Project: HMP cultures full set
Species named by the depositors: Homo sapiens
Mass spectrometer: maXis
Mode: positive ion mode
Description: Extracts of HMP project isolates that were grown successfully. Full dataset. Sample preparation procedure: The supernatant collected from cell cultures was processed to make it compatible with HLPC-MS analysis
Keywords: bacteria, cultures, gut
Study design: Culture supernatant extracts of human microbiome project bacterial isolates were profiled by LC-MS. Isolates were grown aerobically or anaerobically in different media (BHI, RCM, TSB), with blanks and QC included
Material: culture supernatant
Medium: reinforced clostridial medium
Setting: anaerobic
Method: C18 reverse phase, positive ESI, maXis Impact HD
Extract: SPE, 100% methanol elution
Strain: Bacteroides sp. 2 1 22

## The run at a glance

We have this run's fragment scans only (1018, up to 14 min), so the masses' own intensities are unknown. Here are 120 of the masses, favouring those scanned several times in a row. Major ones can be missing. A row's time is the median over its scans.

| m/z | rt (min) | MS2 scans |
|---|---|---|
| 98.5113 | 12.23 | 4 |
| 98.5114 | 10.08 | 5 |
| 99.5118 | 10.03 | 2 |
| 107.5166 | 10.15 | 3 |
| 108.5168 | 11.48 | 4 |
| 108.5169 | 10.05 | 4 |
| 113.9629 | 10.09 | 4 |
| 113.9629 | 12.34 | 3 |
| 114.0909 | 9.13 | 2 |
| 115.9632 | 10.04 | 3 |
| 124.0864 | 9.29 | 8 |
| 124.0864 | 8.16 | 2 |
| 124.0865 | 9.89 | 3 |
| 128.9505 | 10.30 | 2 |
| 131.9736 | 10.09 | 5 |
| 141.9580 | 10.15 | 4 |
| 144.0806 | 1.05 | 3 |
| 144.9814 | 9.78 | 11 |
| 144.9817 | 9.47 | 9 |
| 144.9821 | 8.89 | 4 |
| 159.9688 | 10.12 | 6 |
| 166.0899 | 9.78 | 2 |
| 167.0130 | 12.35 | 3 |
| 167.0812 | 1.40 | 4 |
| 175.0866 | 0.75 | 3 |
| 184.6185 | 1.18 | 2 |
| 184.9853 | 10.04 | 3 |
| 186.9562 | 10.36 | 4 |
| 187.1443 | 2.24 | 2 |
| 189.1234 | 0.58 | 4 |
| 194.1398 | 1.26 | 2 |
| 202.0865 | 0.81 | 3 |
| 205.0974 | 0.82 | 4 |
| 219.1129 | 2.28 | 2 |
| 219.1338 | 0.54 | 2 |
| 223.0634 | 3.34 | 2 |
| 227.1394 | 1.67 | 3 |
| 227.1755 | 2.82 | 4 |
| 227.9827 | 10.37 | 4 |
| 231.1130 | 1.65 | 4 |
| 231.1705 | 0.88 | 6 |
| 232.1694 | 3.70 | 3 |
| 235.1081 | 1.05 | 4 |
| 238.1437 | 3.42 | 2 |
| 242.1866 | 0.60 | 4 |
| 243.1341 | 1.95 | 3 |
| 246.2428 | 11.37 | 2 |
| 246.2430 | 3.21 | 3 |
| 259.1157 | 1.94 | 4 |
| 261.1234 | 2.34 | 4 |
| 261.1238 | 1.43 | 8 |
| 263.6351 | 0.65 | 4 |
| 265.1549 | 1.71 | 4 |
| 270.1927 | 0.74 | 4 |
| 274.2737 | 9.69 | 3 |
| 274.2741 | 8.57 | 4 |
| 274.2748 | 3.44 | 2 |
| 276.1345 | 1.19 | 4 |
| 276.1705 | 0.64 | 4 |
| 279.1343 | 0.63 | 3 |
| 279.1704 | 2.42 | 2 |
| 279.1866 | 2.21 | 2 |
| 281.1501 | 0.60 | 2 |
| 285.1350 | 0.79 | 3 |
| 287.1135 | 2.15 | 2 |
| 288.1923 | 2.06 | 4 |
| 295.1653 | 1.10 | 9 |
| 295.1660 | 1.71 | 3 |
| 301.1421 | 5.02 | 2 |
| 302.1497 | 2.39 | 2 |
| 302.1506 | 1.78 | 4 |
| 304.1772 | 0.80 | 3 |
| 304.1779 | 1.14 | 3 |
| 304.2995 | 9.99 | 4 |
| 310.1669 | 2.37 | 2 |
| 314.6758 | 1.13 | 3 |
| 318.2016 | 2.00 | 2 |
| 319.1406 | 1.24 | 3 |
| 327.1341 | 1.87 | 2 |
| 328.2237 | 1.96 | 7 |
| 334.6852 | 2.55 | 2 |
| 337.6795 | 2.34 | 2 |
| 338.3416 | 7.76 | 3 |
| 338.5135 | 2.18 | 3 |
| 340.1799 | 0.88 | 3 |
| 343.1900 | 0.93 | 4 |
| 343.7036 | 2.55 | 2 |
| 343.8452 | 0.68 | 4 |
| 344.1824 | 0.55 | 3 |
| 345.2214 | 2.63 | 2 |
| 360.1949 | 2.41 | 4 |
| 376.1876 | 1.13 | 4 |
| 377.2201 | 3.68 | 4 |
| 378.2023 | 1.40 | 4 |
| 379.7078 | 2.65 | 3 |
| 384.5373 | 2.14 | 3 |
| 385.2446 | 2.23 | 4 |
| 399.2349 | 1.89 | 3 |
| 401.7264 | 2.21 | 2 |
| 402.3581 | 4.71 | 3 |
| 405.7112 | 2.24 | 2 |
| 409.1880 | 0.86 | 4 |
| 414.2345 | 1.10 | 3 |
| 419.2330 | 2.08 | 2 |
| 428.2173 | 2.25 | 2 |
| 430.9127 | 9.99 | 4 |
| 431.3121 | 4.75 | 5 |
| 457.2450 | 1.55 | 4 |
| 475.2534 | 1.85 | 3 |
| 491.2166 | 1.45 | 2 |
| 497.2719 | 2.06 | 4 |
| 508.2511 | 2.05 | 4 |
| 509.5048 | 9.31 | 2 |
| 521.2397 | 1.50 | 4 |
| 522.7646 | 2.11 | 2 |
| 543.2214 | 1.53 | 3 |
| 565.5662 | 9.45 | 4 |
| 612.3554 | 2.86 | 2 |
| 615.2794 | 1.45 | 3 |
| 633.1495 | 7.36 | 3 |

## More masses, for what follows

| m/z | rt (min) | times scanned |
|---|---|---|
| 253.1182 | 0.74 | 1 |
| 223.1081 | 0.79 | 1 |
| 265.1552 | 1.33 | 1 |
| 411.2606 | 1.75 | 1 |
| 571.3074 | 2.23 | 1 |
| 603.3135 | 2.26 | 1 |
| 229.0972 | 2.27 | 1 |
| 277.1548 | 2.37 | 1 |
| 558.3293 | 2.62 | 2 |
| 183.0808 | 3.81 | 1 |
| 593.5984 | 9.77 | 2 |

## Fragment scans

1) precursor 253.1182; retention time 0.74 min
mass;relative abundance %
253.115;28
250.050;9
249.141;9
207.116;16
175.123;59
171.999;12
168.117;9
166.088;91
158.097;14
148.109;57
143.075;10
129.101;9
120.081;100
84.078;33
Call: [M+H]+ of C12H16N2O4; a weak lead is Ser-phe, NC(CO)C(=O)NC(Cc1ccccc1)C(=O)O or something close to it.

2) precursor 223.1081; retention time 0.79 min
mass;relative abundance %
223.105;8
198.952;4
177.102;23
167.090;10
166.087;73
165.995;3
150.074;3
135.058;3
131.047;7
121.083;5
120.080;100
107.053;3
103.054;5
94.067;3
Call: C11H14N2O3, seen as [M+H]+. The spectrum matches Glycyl-L-phenylalanine, NCC(=O)NC(Cc1ccccc1)C(=O)O (MSI level 2).
Annotated peaks: 223.105 = C11H15N2O3+ (precursor); 177.102 = C10H13N2O+; 166.087 = C9H12NO2+ (*NC(Cc1ccccc1)C(=O)O); 120.080 = C8H10N+ phenylalanine immonium; 103.054 = C8H7+

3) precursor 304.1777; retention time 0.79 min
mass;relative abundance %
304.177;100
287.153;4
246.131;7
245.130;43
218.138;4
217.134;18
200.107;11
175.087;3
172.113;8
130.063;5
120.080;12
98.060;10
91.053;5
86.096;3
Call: Likely N=C(N)NCCCC1NC(=O)C(Cc2ccccc2)NC1=O or a close isomer (C15H21N5O2, [M+H]+). Confidence 0.78. Likely class: Carboxylic acids and derivatives.
Annotated peaks: 304.177 = C15H22N5O2+ (precursor); 245.130 = C14H17N2O2+; 217.134 = C13H17N2O+; 200.107 = C13H14NO+; 175.087 = C10H11N2O+; 172.113 = C12H14N+; 120.080 = C8H10N+; 98.060 = C5H8NO+; 91.053 = C7H7+; 86.096 = C5H12N+

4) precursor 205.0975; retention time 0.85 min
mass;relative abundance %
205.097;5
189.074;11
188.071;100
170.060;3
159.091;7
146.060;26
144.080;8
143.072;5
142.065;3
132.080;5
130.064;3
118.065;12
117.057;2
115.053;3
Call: [M+H]+ of Tryptophan (C11H12N2O2); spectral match. NC(Cc1c[nH]c2ccccc12)C(=O)O The spectrum does not separate it from O=C(O)CNCc1c[nH]c2ccccc12.
Annotated peaks: 205.097 = C11H13N2O2+ (precursor); 188.071 = C11H10NO2+; 170.060 = C11H8NO+; 159.091 = C10H11N2+; 146.060 = C9H8NO+; 144.080 = C10H10N+; 142.065 = C10H8N+; 132.080 = C9H10N+; 130.064 = C9H8N+; 118.065 = C8H8N+; 115.053 = C9H7+

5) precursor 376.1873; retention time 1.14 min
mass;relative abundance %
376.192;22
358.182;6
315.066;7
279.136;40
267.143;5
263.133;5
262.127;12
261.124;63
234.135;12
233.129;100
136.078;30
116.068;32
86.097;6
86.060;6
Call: Likely Pro-Tyr-Pro, O=C(NC(Cc1ccc(O)cc1)C(=O)N1CCCC1C(=O)O)C1CCCN1 or a close isomer (C19H25N3O5, [M+H]+). Confidence 0.71.
Annotated peaks: 279.136 = C17H17N3O+•; 261.124 = C14H17N2O3+; 234.135 = C13H18N2O2+•; 233.129 = C13H17N2O2+; 86.097 = C5H12N+; 86.060 = C4H8NO+

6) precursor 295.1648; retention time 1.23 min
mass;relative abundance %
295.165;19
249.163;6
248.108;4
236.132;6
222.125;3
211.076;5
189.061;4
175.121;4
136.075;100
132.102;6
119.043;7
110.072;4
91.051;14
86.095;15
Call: [M+H]+ of C15H22N2O4. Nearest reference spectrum H-Tyr-Leu-OH, CC(C)CC(NC(=O)C(N)Cc1ccc(O)cc1)C(=O)O; the fit is partial, so an isomer is as likely. The spectrum does not separate it from H-Tyr-Ile-OH (CCC(C)C(NC(=O)C(N)Cc1ccc(O)cc1)C(=O)O).
Annotated peaks: 295.165 = C15H23N2O4+ (precursor); 136.075 = C8H10NO+; 132.102 = C6H14NO2+; 91.051 = C2H7N2O2+; 86.095 = C5H12N+

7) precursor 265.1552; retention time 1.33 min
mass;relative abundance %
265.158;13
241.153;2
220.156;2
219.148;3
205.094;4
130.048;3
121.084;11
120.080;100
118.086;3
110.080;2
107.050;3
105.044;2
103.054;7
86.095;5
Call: Likely Phenylalanylvaline, CC(C)C(NC(=O)C(N)Cc1ccccc1)C(=O)O or a close isomer (C14H20N2O3, [M+H]+). Confidence 0.77.
Annotated peaks: 120.080 = C8H10N+; 103.054 = C8H7+; 86.095 = C5H12N+

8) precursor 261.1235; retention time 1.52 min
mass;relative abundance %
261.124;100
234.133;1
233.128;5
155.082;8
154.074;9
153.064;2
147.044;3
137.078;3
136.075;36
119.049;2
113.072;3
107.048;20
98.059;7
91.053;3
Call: Putatively cyclo(tyrosyl-prolyl) (C14H16N2O3, [M+H]+): O=C1C(Cc2ccc(O)cc2)N=C(O)C2CCCN12.
Annotated peaks: 261.124 = C14H17N2O3+ (precursor); 233.128 = C13H17N2O2+; 155.082 = C7H11N2O2+ (*C1N=C(O)C2CCCN2C1=O); 154.074 = C7H10N2O2+•; 153.064 = C7H9N2O2+ (*C1N=C(O)C2CCCN2C1=O); 147.044 = C9H7O2+; 136.075 = C8H10NO+ tyrosine immonium; 119.049 = C8H7O+; 113.072 = C5H9N2O+; 107.048 = C7H7O+ hydroxybenzyl; 98.059 = C5H8NO+; 91.053 = C7H7+ benzyl/tropylium

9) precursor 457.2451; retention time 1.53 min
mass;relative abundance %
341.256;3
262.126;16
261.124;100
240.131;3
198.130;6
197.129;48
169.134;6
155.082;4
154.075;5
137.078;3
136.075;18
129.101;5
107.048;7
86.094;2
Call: [M+H]+ of C24H32N4O5; a weak lead is Mabetailiamide, CC(C)C1NC(=O)C2CCCN2C(=O)C(Cc2ccc(O)cc2)NC(=O)C2CCCN2C1=O or something close to it. Confidence 0.58.
Annotated peaks: 261.124 = C14H17N2O3+; 197.129 = C10H17N2O2+; 169.134 = C9H17N2O+; 136.075 = C8H10NO+; 129.101 = C6H13N2O+; 107.048 = C7H7O+

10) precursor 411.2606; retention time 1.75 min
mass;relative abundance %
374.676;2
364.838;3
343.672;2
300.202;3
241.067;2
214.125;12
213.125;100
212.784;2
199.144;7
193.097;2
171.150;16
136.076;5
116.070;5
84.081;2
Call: Likely CC(C)C(N)C(=O)NC(C(=O)N1CCCC1C(=O)N1CCCC1C(=O)O)C(C)C or a close isomer (C20H34N4O5, [M+H]+). Confidence 0.75.
Annotated peaks: 213.125 = C13H15N3+•; 199.144 = C10H19N2O2+; 136.076 = C8H10NO+; 116.070 = C5H10NO2+

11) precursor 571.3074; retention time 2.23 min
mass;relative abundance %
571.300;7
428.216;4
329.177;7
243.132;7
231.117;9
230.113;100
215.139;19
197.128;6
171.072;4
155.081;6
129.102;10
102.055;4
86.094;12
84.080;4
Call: [M+H]+ of C25H42N6O9; a weak lead is CCC(C)C(NC(=O)C(N)CCC(=O)O)C(=O)NC(C(=O)N1CCCC1C(=O)NC(CC(N)=O)C(=O)O)C(C)C or something close to it. Confidence 0.51.
Annotated peaks: 329.177 = C9H25N6O7+; 230.113 = C9H16N3O4+; 215.139 = C10H19N2O3+; 197.128 = C10H17N2O2+; 155.081 = C7H11N2O2+; 129.102 = C6H13N2O+; 102.055 = C4H8NO2+; 84.080 = C5H10N+
Candidates for C25H42N6O9 [M+H]+, with the chance of each: 13% CCC(C)C(NC(=O)C(N)CCC(=O)O)C(=O)NC(C(=O)N1CCCC1C(=O)NC(CC(N)=O)C(=O)O)C(C)C; 87% none of these

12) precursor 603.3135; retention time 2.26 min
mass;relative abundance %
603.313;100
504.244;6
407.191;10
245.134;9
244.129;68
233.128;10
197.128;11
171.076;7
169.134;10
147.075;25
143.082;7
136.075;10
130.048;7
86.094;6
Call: Likely CC(C)C(N)C(=O)N1CCCC1C(=O)NC(Cc1ccc(O)cc1)C(=O)N1CCCC1C(=O)NC(CCC(N)=O)C(=O)O or a close isomer (C29H42N6O8, [M+H]+). Confidence 0.75.
Annotated peaks: 504.244 = C24H34N5O7+; 407.191 = C19H27N4O6+; 244.129 = C10H18N3O4+; 233.128 = C13H17N2O2+; 197.128 = C10H17N2O2+; 171.076 = C7H11N2O3+; 169.134 = C9H17N2O+; 147.075 = C5H11N2O3+; 143.082 = C6H11N2O2+; 136.075 = C8H10NO+

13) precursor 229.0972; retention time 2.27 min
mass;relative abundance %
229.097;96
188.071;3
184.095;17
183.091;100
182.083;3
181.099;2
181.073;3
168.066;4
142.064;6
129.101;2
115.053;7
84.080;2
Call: Likely CC1=NC(C(=O)O)Cc2c1[nH]c1ccccc21 (C13H12N2O2, [M+H]+). Confidence 0.72.
Annotated peaks: 229.097 = C13H13N2O2+ (precursor); 183.091 = C12H11N2+; 142.064 = C10H8N+; 115.053 = C9H7+
Candidates for C13H12N2O2 [M+H]+, with the chance of each: 72% CC1=NC(C(=O)O)Cc2c1[nH]c1ccccc21; 28% none of these

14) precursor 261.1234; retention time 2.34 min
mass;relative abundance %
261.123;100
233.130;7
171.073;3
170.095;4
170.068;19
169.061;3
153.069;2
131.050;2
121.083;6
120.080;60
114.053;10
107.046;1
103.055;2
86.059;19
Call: C14H16N2O3, [M+H]+: cyclo(Phe-4-Hyp) or an isomer (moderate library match). O=C1NC(Cc2ccccc2)C(=O)N2CC(O)CC12.
Annotated peaks: 261.123 = C14H17N2O3+ (precursor); 170.068 = C7H10N2O3+•; 131.050 = C9H7O+; 120.080 = C8H10N+; 114.053 = C5H8NO2+; 103.055 = C8H7+

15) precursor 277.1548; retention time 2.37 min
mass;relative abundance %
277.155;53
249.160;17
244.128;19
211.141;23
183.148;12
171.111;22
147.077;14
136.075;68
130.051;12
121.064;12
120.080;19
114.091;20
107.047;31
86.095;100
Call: [M+H]+ of C15H20N2O3; a weak lead is Cyclo(Tyr-Leu), CC(C)CC1NC(=O)C(Cc2ccc(O)cc2)NC1=O or something close to it. Confidence 0.65.
Annotated peaks: 277.155 = C15H21N2O3+ (precursor); 249.160 = C14H21N2O2+; 171.111 = C8H15N2O2+; 147.077 = C5H11N2O3+; 136.075 = C8H10NO+; 130.051 = C8H6N2+•; 121.064 = C8H9O+; 120.080 = C8H10N+; 114.091 = C6H12NO+; 86.095 = C5H12N+
Candidates for C15H20N2O3 [M+H]+, with the chance of each: 42% Cyclo(Tyr-Leu), CC(C)CC1NC(=O)C(Cc2ccc(O)cc2)NC1=O; 11% CCC(C)C1NC(=O)C(Cc2ccc(O)cc2)NC1=O; 47% none of these

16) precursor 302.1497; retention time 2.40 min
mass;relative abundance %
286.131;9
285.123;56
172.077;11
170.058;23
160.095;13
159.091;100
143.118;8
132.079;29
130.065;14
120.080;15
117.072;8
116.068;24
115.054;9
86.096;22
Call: trp-pro, NC(Cc1c[nH]c2ccccc12)C(=O)N1CCCC1C(=O)O or a close isomer (C16H19N3O3, [M+H]+). Confidence 0.92. Likely class: Carboxylic acids and derivatives.
Annotated peaks: 285.123 = C16H17N2O3+; 170.058 = C11H8NO+; 159.091 = C10H11N2+; 143.118 = C7H15N2O+; 132.079 = C9H10N+; 130.065 = C9H8N+; 120.080 = C8H10N+; 115.054 = C9H7+; 86.096 = C5H12N+

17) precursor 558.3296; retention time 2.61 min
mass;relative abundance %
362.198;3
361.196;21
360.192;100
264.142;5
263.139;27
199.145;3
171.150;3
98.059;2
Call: Likely CC(C)C(N)C(=O)NC(C(=O)N1CCCC1C(=O)N1CCCC1C(=O)NC(Cc1ccccc1)C(=O)O)C(C)C or a close isomer (C29H43N5O6, [M+H]+). Confidence 0.78.
Annotated peaks: 360.192 = C19H26N3O4+; 263.139 = C14H19N2O3+

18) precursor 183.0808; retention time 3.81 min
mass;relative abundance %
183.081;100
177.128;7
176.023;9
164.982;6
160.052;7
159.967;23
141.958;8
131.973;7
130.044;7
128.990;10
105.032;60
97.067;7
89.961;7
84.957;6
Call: Tentatively Benzophenone, O=C(c1ccccc1)c1ccccc1 (C13H10O, [M+H]+).

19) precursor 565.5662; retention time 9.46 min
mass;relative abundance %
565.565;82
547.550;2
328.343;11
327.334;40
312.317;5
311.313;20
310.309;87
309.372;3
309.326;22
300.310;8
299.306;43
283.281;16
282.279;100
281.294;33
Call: Likely N-[2-(hexadecanoylamino)ethyl]octadecanamide, CCCCCCCCCCCCCCCCCC(=O)NCCNC(=O)CCCCCCCCCCCCCCC or a close isomer (C36H72N2O2, [M+H]+). Confidence 0.73.
Annotated peaks: 565.565 = C36H73N2O2+ (precursor); 327.334 = C20H43N2O+; 310.309 = C20H40NO+; 309.326 = C20H41N2+; 299.306 = C18H39N2O+; 282.279 = C18H36NO+; 281.294 = C18H37N2+

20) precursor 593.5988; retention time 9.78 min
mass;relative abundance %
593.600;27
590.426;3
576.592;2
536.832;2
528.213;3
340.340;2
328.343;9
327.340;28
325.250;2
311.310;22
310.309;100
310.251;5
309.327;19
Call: Likely CCCCCCCCCCCCCCCCCC(=O)NCCNC(=O)CCCCCCCCCCCCCCCCC or a close isomer (C38H76N2O2, [M+H]+). Confidence 0.74.
Annotated peaks: 593.600 = C38H77N2O2+ (precursor); 310.309 = C20H40NO+; 309.327 = C20H41N2+

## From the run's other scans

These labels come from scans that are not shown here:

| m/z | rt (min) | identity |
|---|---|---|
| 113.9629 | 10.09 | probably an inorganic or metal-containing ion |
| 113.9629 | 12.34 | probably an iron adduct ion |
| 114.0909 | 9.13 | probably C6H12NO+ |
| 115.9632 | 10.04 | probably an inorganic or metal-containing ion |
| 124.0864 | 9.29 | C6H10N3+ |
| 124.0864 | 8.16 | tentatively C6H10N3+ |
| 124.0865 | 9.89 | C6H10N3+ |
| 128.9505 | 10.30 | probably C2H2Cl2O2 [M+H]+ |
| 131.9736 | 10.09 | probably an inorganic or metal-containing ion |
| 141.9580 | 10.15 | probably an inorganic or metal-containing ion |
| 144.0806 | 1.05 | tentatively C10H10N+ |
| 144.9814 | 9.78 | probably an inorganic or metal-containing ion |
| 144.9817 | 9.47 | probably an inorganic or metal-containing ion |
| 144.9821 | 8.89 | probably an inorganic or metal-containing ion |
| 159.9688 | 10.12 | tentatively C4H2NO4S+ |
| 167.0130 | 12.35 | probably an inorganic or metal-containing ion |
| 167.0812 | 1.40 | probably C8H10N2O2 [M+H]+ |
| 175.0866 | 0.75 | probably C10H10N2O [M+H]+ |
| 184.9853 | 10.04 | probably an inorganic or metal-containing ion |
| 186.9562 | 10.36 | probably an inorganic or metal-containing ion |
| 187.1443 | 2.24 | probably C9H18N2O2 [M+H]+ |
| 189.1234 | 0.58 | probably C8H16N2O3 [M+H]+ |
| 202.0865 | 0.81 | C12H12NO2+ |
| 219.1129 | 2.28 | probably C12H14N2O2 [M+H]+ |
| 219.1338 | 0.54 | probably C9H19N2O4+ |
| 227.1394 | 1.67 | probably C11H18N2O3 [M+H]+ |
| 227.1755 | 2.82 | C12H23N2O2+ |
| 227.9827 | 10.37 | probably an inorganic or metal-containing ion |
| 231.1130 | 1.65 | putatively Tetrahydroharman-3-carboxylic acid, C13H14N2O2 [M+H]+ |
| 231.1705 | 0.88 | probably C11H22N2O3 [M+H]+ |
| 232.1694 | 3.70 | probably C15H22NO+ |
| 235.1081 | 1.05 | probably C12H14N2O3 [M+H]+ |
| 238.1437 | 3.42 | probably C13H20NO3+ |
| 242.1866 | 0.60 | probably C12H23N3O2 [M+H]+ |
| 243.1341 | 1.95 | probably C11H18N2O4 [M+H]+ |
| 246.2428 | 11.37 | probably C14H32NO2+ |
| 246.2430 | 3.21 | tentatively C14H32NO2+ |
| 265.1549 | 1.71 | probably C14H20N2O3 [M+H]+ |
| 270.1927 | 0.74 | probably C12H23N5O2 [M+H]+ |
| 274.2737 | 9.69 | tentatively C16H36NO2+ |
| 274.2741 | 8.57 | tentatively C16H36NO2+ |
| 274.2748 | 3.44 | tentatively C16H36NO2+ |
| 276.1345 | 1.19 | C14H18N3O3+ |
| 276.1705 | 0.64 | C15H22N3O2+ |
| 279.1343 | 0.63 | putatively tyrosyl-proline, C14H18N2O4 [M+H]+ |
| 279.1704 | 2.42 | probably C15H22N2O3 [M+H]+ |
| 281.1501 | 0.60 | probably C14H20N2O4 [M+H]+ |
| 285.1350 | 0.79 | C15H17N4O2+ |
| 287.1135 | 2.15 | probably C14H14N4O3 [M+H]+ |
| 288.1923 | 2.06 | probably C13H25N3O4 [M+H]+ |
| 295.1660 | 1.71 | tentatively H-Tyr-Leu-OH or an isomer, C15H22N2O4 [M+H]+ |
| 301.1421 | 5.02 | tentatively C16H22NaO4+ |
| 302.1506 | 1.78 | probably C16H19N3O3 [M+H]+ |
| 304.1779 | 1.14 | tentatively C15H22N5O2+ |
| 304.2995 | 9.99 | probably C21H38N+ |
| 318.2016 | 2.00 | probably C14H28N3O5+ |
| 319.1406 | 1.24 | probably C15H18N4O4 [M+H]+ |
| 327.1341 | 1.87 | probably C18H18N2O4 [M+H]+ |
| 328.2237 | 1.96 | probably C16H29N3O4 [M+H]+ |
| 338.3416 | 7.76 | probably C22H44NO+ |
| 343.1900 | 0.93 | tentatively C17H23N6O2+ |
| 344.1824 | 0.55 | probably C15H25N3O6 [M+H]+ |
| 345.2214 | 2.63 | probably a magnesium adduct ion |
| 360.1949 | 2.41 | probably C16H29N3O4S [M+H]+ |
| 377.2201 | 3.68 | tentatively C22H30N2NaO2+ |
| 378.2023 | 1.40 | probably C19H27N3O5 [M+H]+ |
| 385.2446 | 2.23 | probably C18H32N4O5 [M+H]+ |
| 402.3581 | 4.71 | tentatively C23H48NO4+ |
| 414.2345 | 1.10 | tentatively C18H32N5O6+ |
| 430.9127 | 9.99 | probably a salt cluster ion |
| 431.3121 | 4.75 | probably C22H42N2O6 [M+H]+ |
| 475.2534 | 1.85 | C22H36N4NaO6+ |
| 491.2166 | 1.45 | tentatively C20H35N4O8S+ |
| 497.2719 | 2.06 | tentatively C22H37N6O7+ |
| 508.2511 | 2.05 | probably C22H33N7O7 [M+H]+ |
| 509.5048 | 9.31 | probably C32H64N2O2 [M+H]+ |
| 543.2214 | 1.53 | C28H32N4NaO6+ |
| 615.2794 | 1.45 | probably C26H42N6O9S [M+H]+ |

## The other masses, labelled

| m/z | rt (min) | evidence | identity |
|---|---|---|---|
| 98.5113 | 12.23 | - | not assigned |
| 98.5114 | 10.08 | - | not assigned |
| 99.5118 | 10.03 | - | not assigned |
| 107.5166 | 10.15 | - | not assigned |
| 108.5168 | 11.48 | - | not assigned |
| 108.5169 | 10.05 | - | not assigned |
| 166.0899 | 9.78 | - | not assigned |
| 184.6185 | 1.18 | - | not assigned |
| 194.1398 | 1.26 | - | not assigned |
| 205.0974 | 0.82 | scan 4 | putatively Tryptophan or an isomer, C11H12N2O2 [M+H]+ |
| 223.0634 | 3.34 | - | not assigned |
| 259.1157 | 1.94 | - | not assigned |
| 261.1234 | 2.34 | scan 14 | tentatively cyclo(Phe-4-Hyp) or an isomer, C14H16N2O3 [M+H]+ |
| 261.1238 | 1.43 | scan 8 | putatively cyclo(tyrosyl-prolyl), C14H16N2O3 [M+H]+ |
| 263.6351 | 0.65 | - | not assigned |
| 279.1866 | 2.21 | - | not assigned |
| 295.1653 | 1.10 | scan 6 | tentatively H-Tyr-Leu-OH or an isomer, C15H22N2O4 [M+H]+ |
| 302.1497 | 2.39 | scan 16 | trp-pro or an isomer, C16H19N3O3 [M+H]+ |
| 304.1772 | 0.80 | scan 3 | likely N=C(N)NCCCC1NC(=O)C(Cc2ccccc2)NC1=O or an isomer, C15H21N5O2 [M+H]+ |
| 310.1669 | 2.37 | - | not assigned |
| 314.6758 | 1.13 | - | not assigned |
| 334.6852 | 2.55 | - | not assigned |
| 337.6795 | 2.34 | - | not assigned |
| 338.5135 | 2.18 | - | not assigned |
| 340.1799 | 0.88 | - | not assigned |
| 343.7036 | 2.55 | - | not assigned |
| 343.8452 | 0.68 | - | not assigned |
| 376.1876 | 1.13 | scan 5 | likely Pro-Tyr-Pro or an isomer, C19H25N3O5 [M+H]+ |
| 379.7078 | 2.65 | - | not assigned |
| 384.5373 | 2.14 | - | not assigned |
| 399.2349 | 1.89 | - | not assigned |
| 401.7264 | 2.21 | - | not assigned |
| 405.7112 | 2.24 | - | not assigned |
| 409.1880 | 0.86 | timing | probably [2M+H]+ of the molecule that gives 205.0974 (putatively Tryptophan or an isomer) |
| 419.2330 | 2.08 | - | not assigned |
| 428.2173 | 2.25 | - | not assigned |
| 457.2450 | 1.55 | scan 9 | tentatively Mabetailiamide or an isomer, C24H32N4O5 [M+H]+ |
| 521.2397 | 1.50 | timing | probably [2M+H]+ of the molecule that gives 261.1238 (putatively cyclo(tyrosyl-prolyl)) |
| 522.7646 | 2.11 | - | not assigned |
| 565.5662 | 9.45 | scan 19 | likely N-[2-(hexadecanoylamino)ethyl]octadecanamide or an isomer, C36H72N2O2 [M+H]+, usually a lab contaminant |
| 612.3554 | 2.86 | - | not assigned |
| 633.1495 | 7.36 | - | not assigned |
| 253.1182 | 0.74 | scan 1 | tentatively Ser-phe or an isomer, C12H16N2O4 [M+H]+ |
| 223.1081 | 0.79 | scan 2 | putatively Glycyl-L-phenylalanine, C11H14N2O3 [M+H]+ |
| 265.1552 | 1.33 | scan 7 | likely Phenylalanylvaline or an isomer, C14H20N2O3 [M+H]+ |
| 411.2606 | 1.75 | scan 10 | likely CC(C)C(N)C(=O)NC(C(=O)N1CCCC1C(=O)N1CCCC1C(=O)O)C(C)C or an isomer, C20H34N4O5 [M+H]+ |
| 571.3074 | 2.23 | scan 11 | tentatively CCC(C)C(NC(=O)C(N)CCC(=O)O)C(=O)NC(C(=O)N1CCCC1C(=O)NC(CC(N)=O)C(=O)O)C(C)C or an isomer, C25H42N6O9 [M+H]+ |
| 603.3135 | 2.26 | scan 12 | likely CC(C)C(N)C(=O)N1CCCC1C(=O)NC(Cc1ccc(O)cc1)C(=O)N1CCCC1C(=O)NC(CCC(N)=O)C(=O)O or an isomer, C29H42N6O8 [M+H]+ |
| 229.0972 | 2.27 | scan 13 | likely CC1=NC(C(=O)O)Cc2c1[nH]c1ccccc21, C13H12N2O2 [M+H]+ |
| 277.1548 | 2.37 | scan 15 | tentatively Cyclo(Tyr-Leu) or an isomer, C15H20N2O3 [M+H]+ |
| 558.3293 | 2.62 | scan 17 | likely CC(C)C(N)C(=O)NC(C(=O)N1CCCC1C(=O)N1CCCC1C(=O)NC(Cc1ccccc1)C(=O)O)C(C)C or an isomer, C29H43N5O6 [M+H]+ |
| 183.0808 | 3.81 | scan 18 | tentatively Benzophenone, C13H10O [M+H]+, usually a lab contaminant |
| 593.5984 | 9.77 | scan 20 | likely CCCCCCCCCCCCCCCCCC(=O)NCCNC(=O)CCCCCCCCCCCCCCCCC or an isomer, C38H76N2O2 [M+H]+, usually a lab contaminant |

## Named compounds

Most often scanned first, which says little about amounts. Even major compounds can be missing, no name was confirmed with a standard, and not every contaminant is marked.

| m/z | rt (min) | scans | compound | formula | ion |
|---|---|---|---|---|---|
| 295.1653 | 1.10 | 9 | tentatively H-Tyr-Leu-OH or an isomer | C15H22N2O4 | [M+H]+ |
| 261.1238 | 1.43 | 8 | putatively cyclo(tyrosyl-prolyl) | C14H16N2O3 | [M+H]+ |
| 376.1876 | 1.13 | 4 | likely Pro-Tyr-Pro or an isomer | C19H25N3O5 | [M+H]+ |
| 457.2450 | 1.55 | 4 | tentatively Mabetailiamide or an isomer | C24H32N4O5 | [M+H]+ |
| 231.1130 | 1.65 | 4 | putatively Tetrahydroharman-3-carboxylic acid | C13H14N2O2 | [M+H]+ |
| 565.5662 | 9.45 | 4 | likely N-[2-(hexadecanoylamino)ethyl]octadecanamide or an isomer, usually a lab contaminant | C36H72N2O2 | [M+H]+ |
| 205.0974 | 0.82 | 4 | putatively Tryptophan or an isomer | C11H12N2O2 | [M+H]+ |
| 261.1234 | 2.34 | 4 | tentatively cyclo(Phe-4-Hyp) or an isomer | C14H16N2O3 | [M+H]+ |
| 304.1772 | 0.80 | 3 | likely N=C(N)NCCCC1NC(=O)C(Cc2ccccc2)NC1=O or an isomer | C15H21N5O2 | [M+H]+ |
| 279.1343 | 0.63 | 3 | putatively tyrosyl-proline | C14H18N2O4 | [M+H]+ |
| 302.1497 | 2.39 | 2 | trp-pro or an isomer | C16H19N3O3 | [M+H]+ |
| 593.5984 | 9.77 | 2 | likely CCCCCCCCCCCCCCCCCC(=O)NCCNC(=O)CCCCCCCCCCCCCCCCC or an isomer, usually a lab contaminant | C38H76N2O2 | [M+H]+ |
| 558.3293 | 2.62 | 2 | likely CC(C)C(N)C(=O)NC(C(=O)N1CCCC1C(=O)N1CCCC1C(=O)NC(Cc1ccccc1)C(=O)O)C(C)C or an isomer | C29H43N5O6 | [M+H]+ |
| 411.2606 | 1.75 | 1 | likely CC(C)C(N)C(=O)NC(C(=O)N1CCCC1C(=O)N1CCCC1C(=O)O)C(C)C or an isomer | C20H34N4O5 | [M+H]+ |
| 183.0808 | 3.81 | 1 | tentatively Benzophenone, usually a lab contaminant | C13H10O | [M+H]+ |
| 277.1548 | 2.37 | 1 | tentatively Cyclo(Tyr-Leu) or an isomer | C15H20N2O3 | [M+H]+ |
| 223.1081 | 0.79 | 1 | putatively Glycyl-L-phenylalanine | C11H14N2O3 | [M+H]+ |
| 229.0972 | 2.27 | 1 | likely CC1=NC(C(=O)O)Cc2c1[nH]c1ccccc21 | C13H12N2O2 | [M+H]+ |
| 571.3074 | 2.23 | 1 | tentatively CCC(C)C(NC(=O)C(N)CCC(=O)O)C(=O)NC(C(=O)N1CCCC1C(=O)NC(CC(N)=O)C(=O)O)C(C)C or an isomer | C25H42N6O9 | [M+H]+ |
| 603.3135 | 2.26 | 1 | likely CC(C)C(N)C(=O)N1CCCC1C(=O)NC(Cc1ccc(O)cc1)C(=O)N1CCCC1C(=O)NC(CCC(N)=O)C(=O)O or an isomer | C29H42N6O8 | [M+H]+ |
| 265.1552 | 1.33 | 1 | likely Phenylalanylvaline or an isomer | C14H20N2O3 | [M+H]+ |
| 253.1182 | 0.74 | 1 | tentatively Ser-phe or an isomer | C12H16N2O4 | [M+H]+ |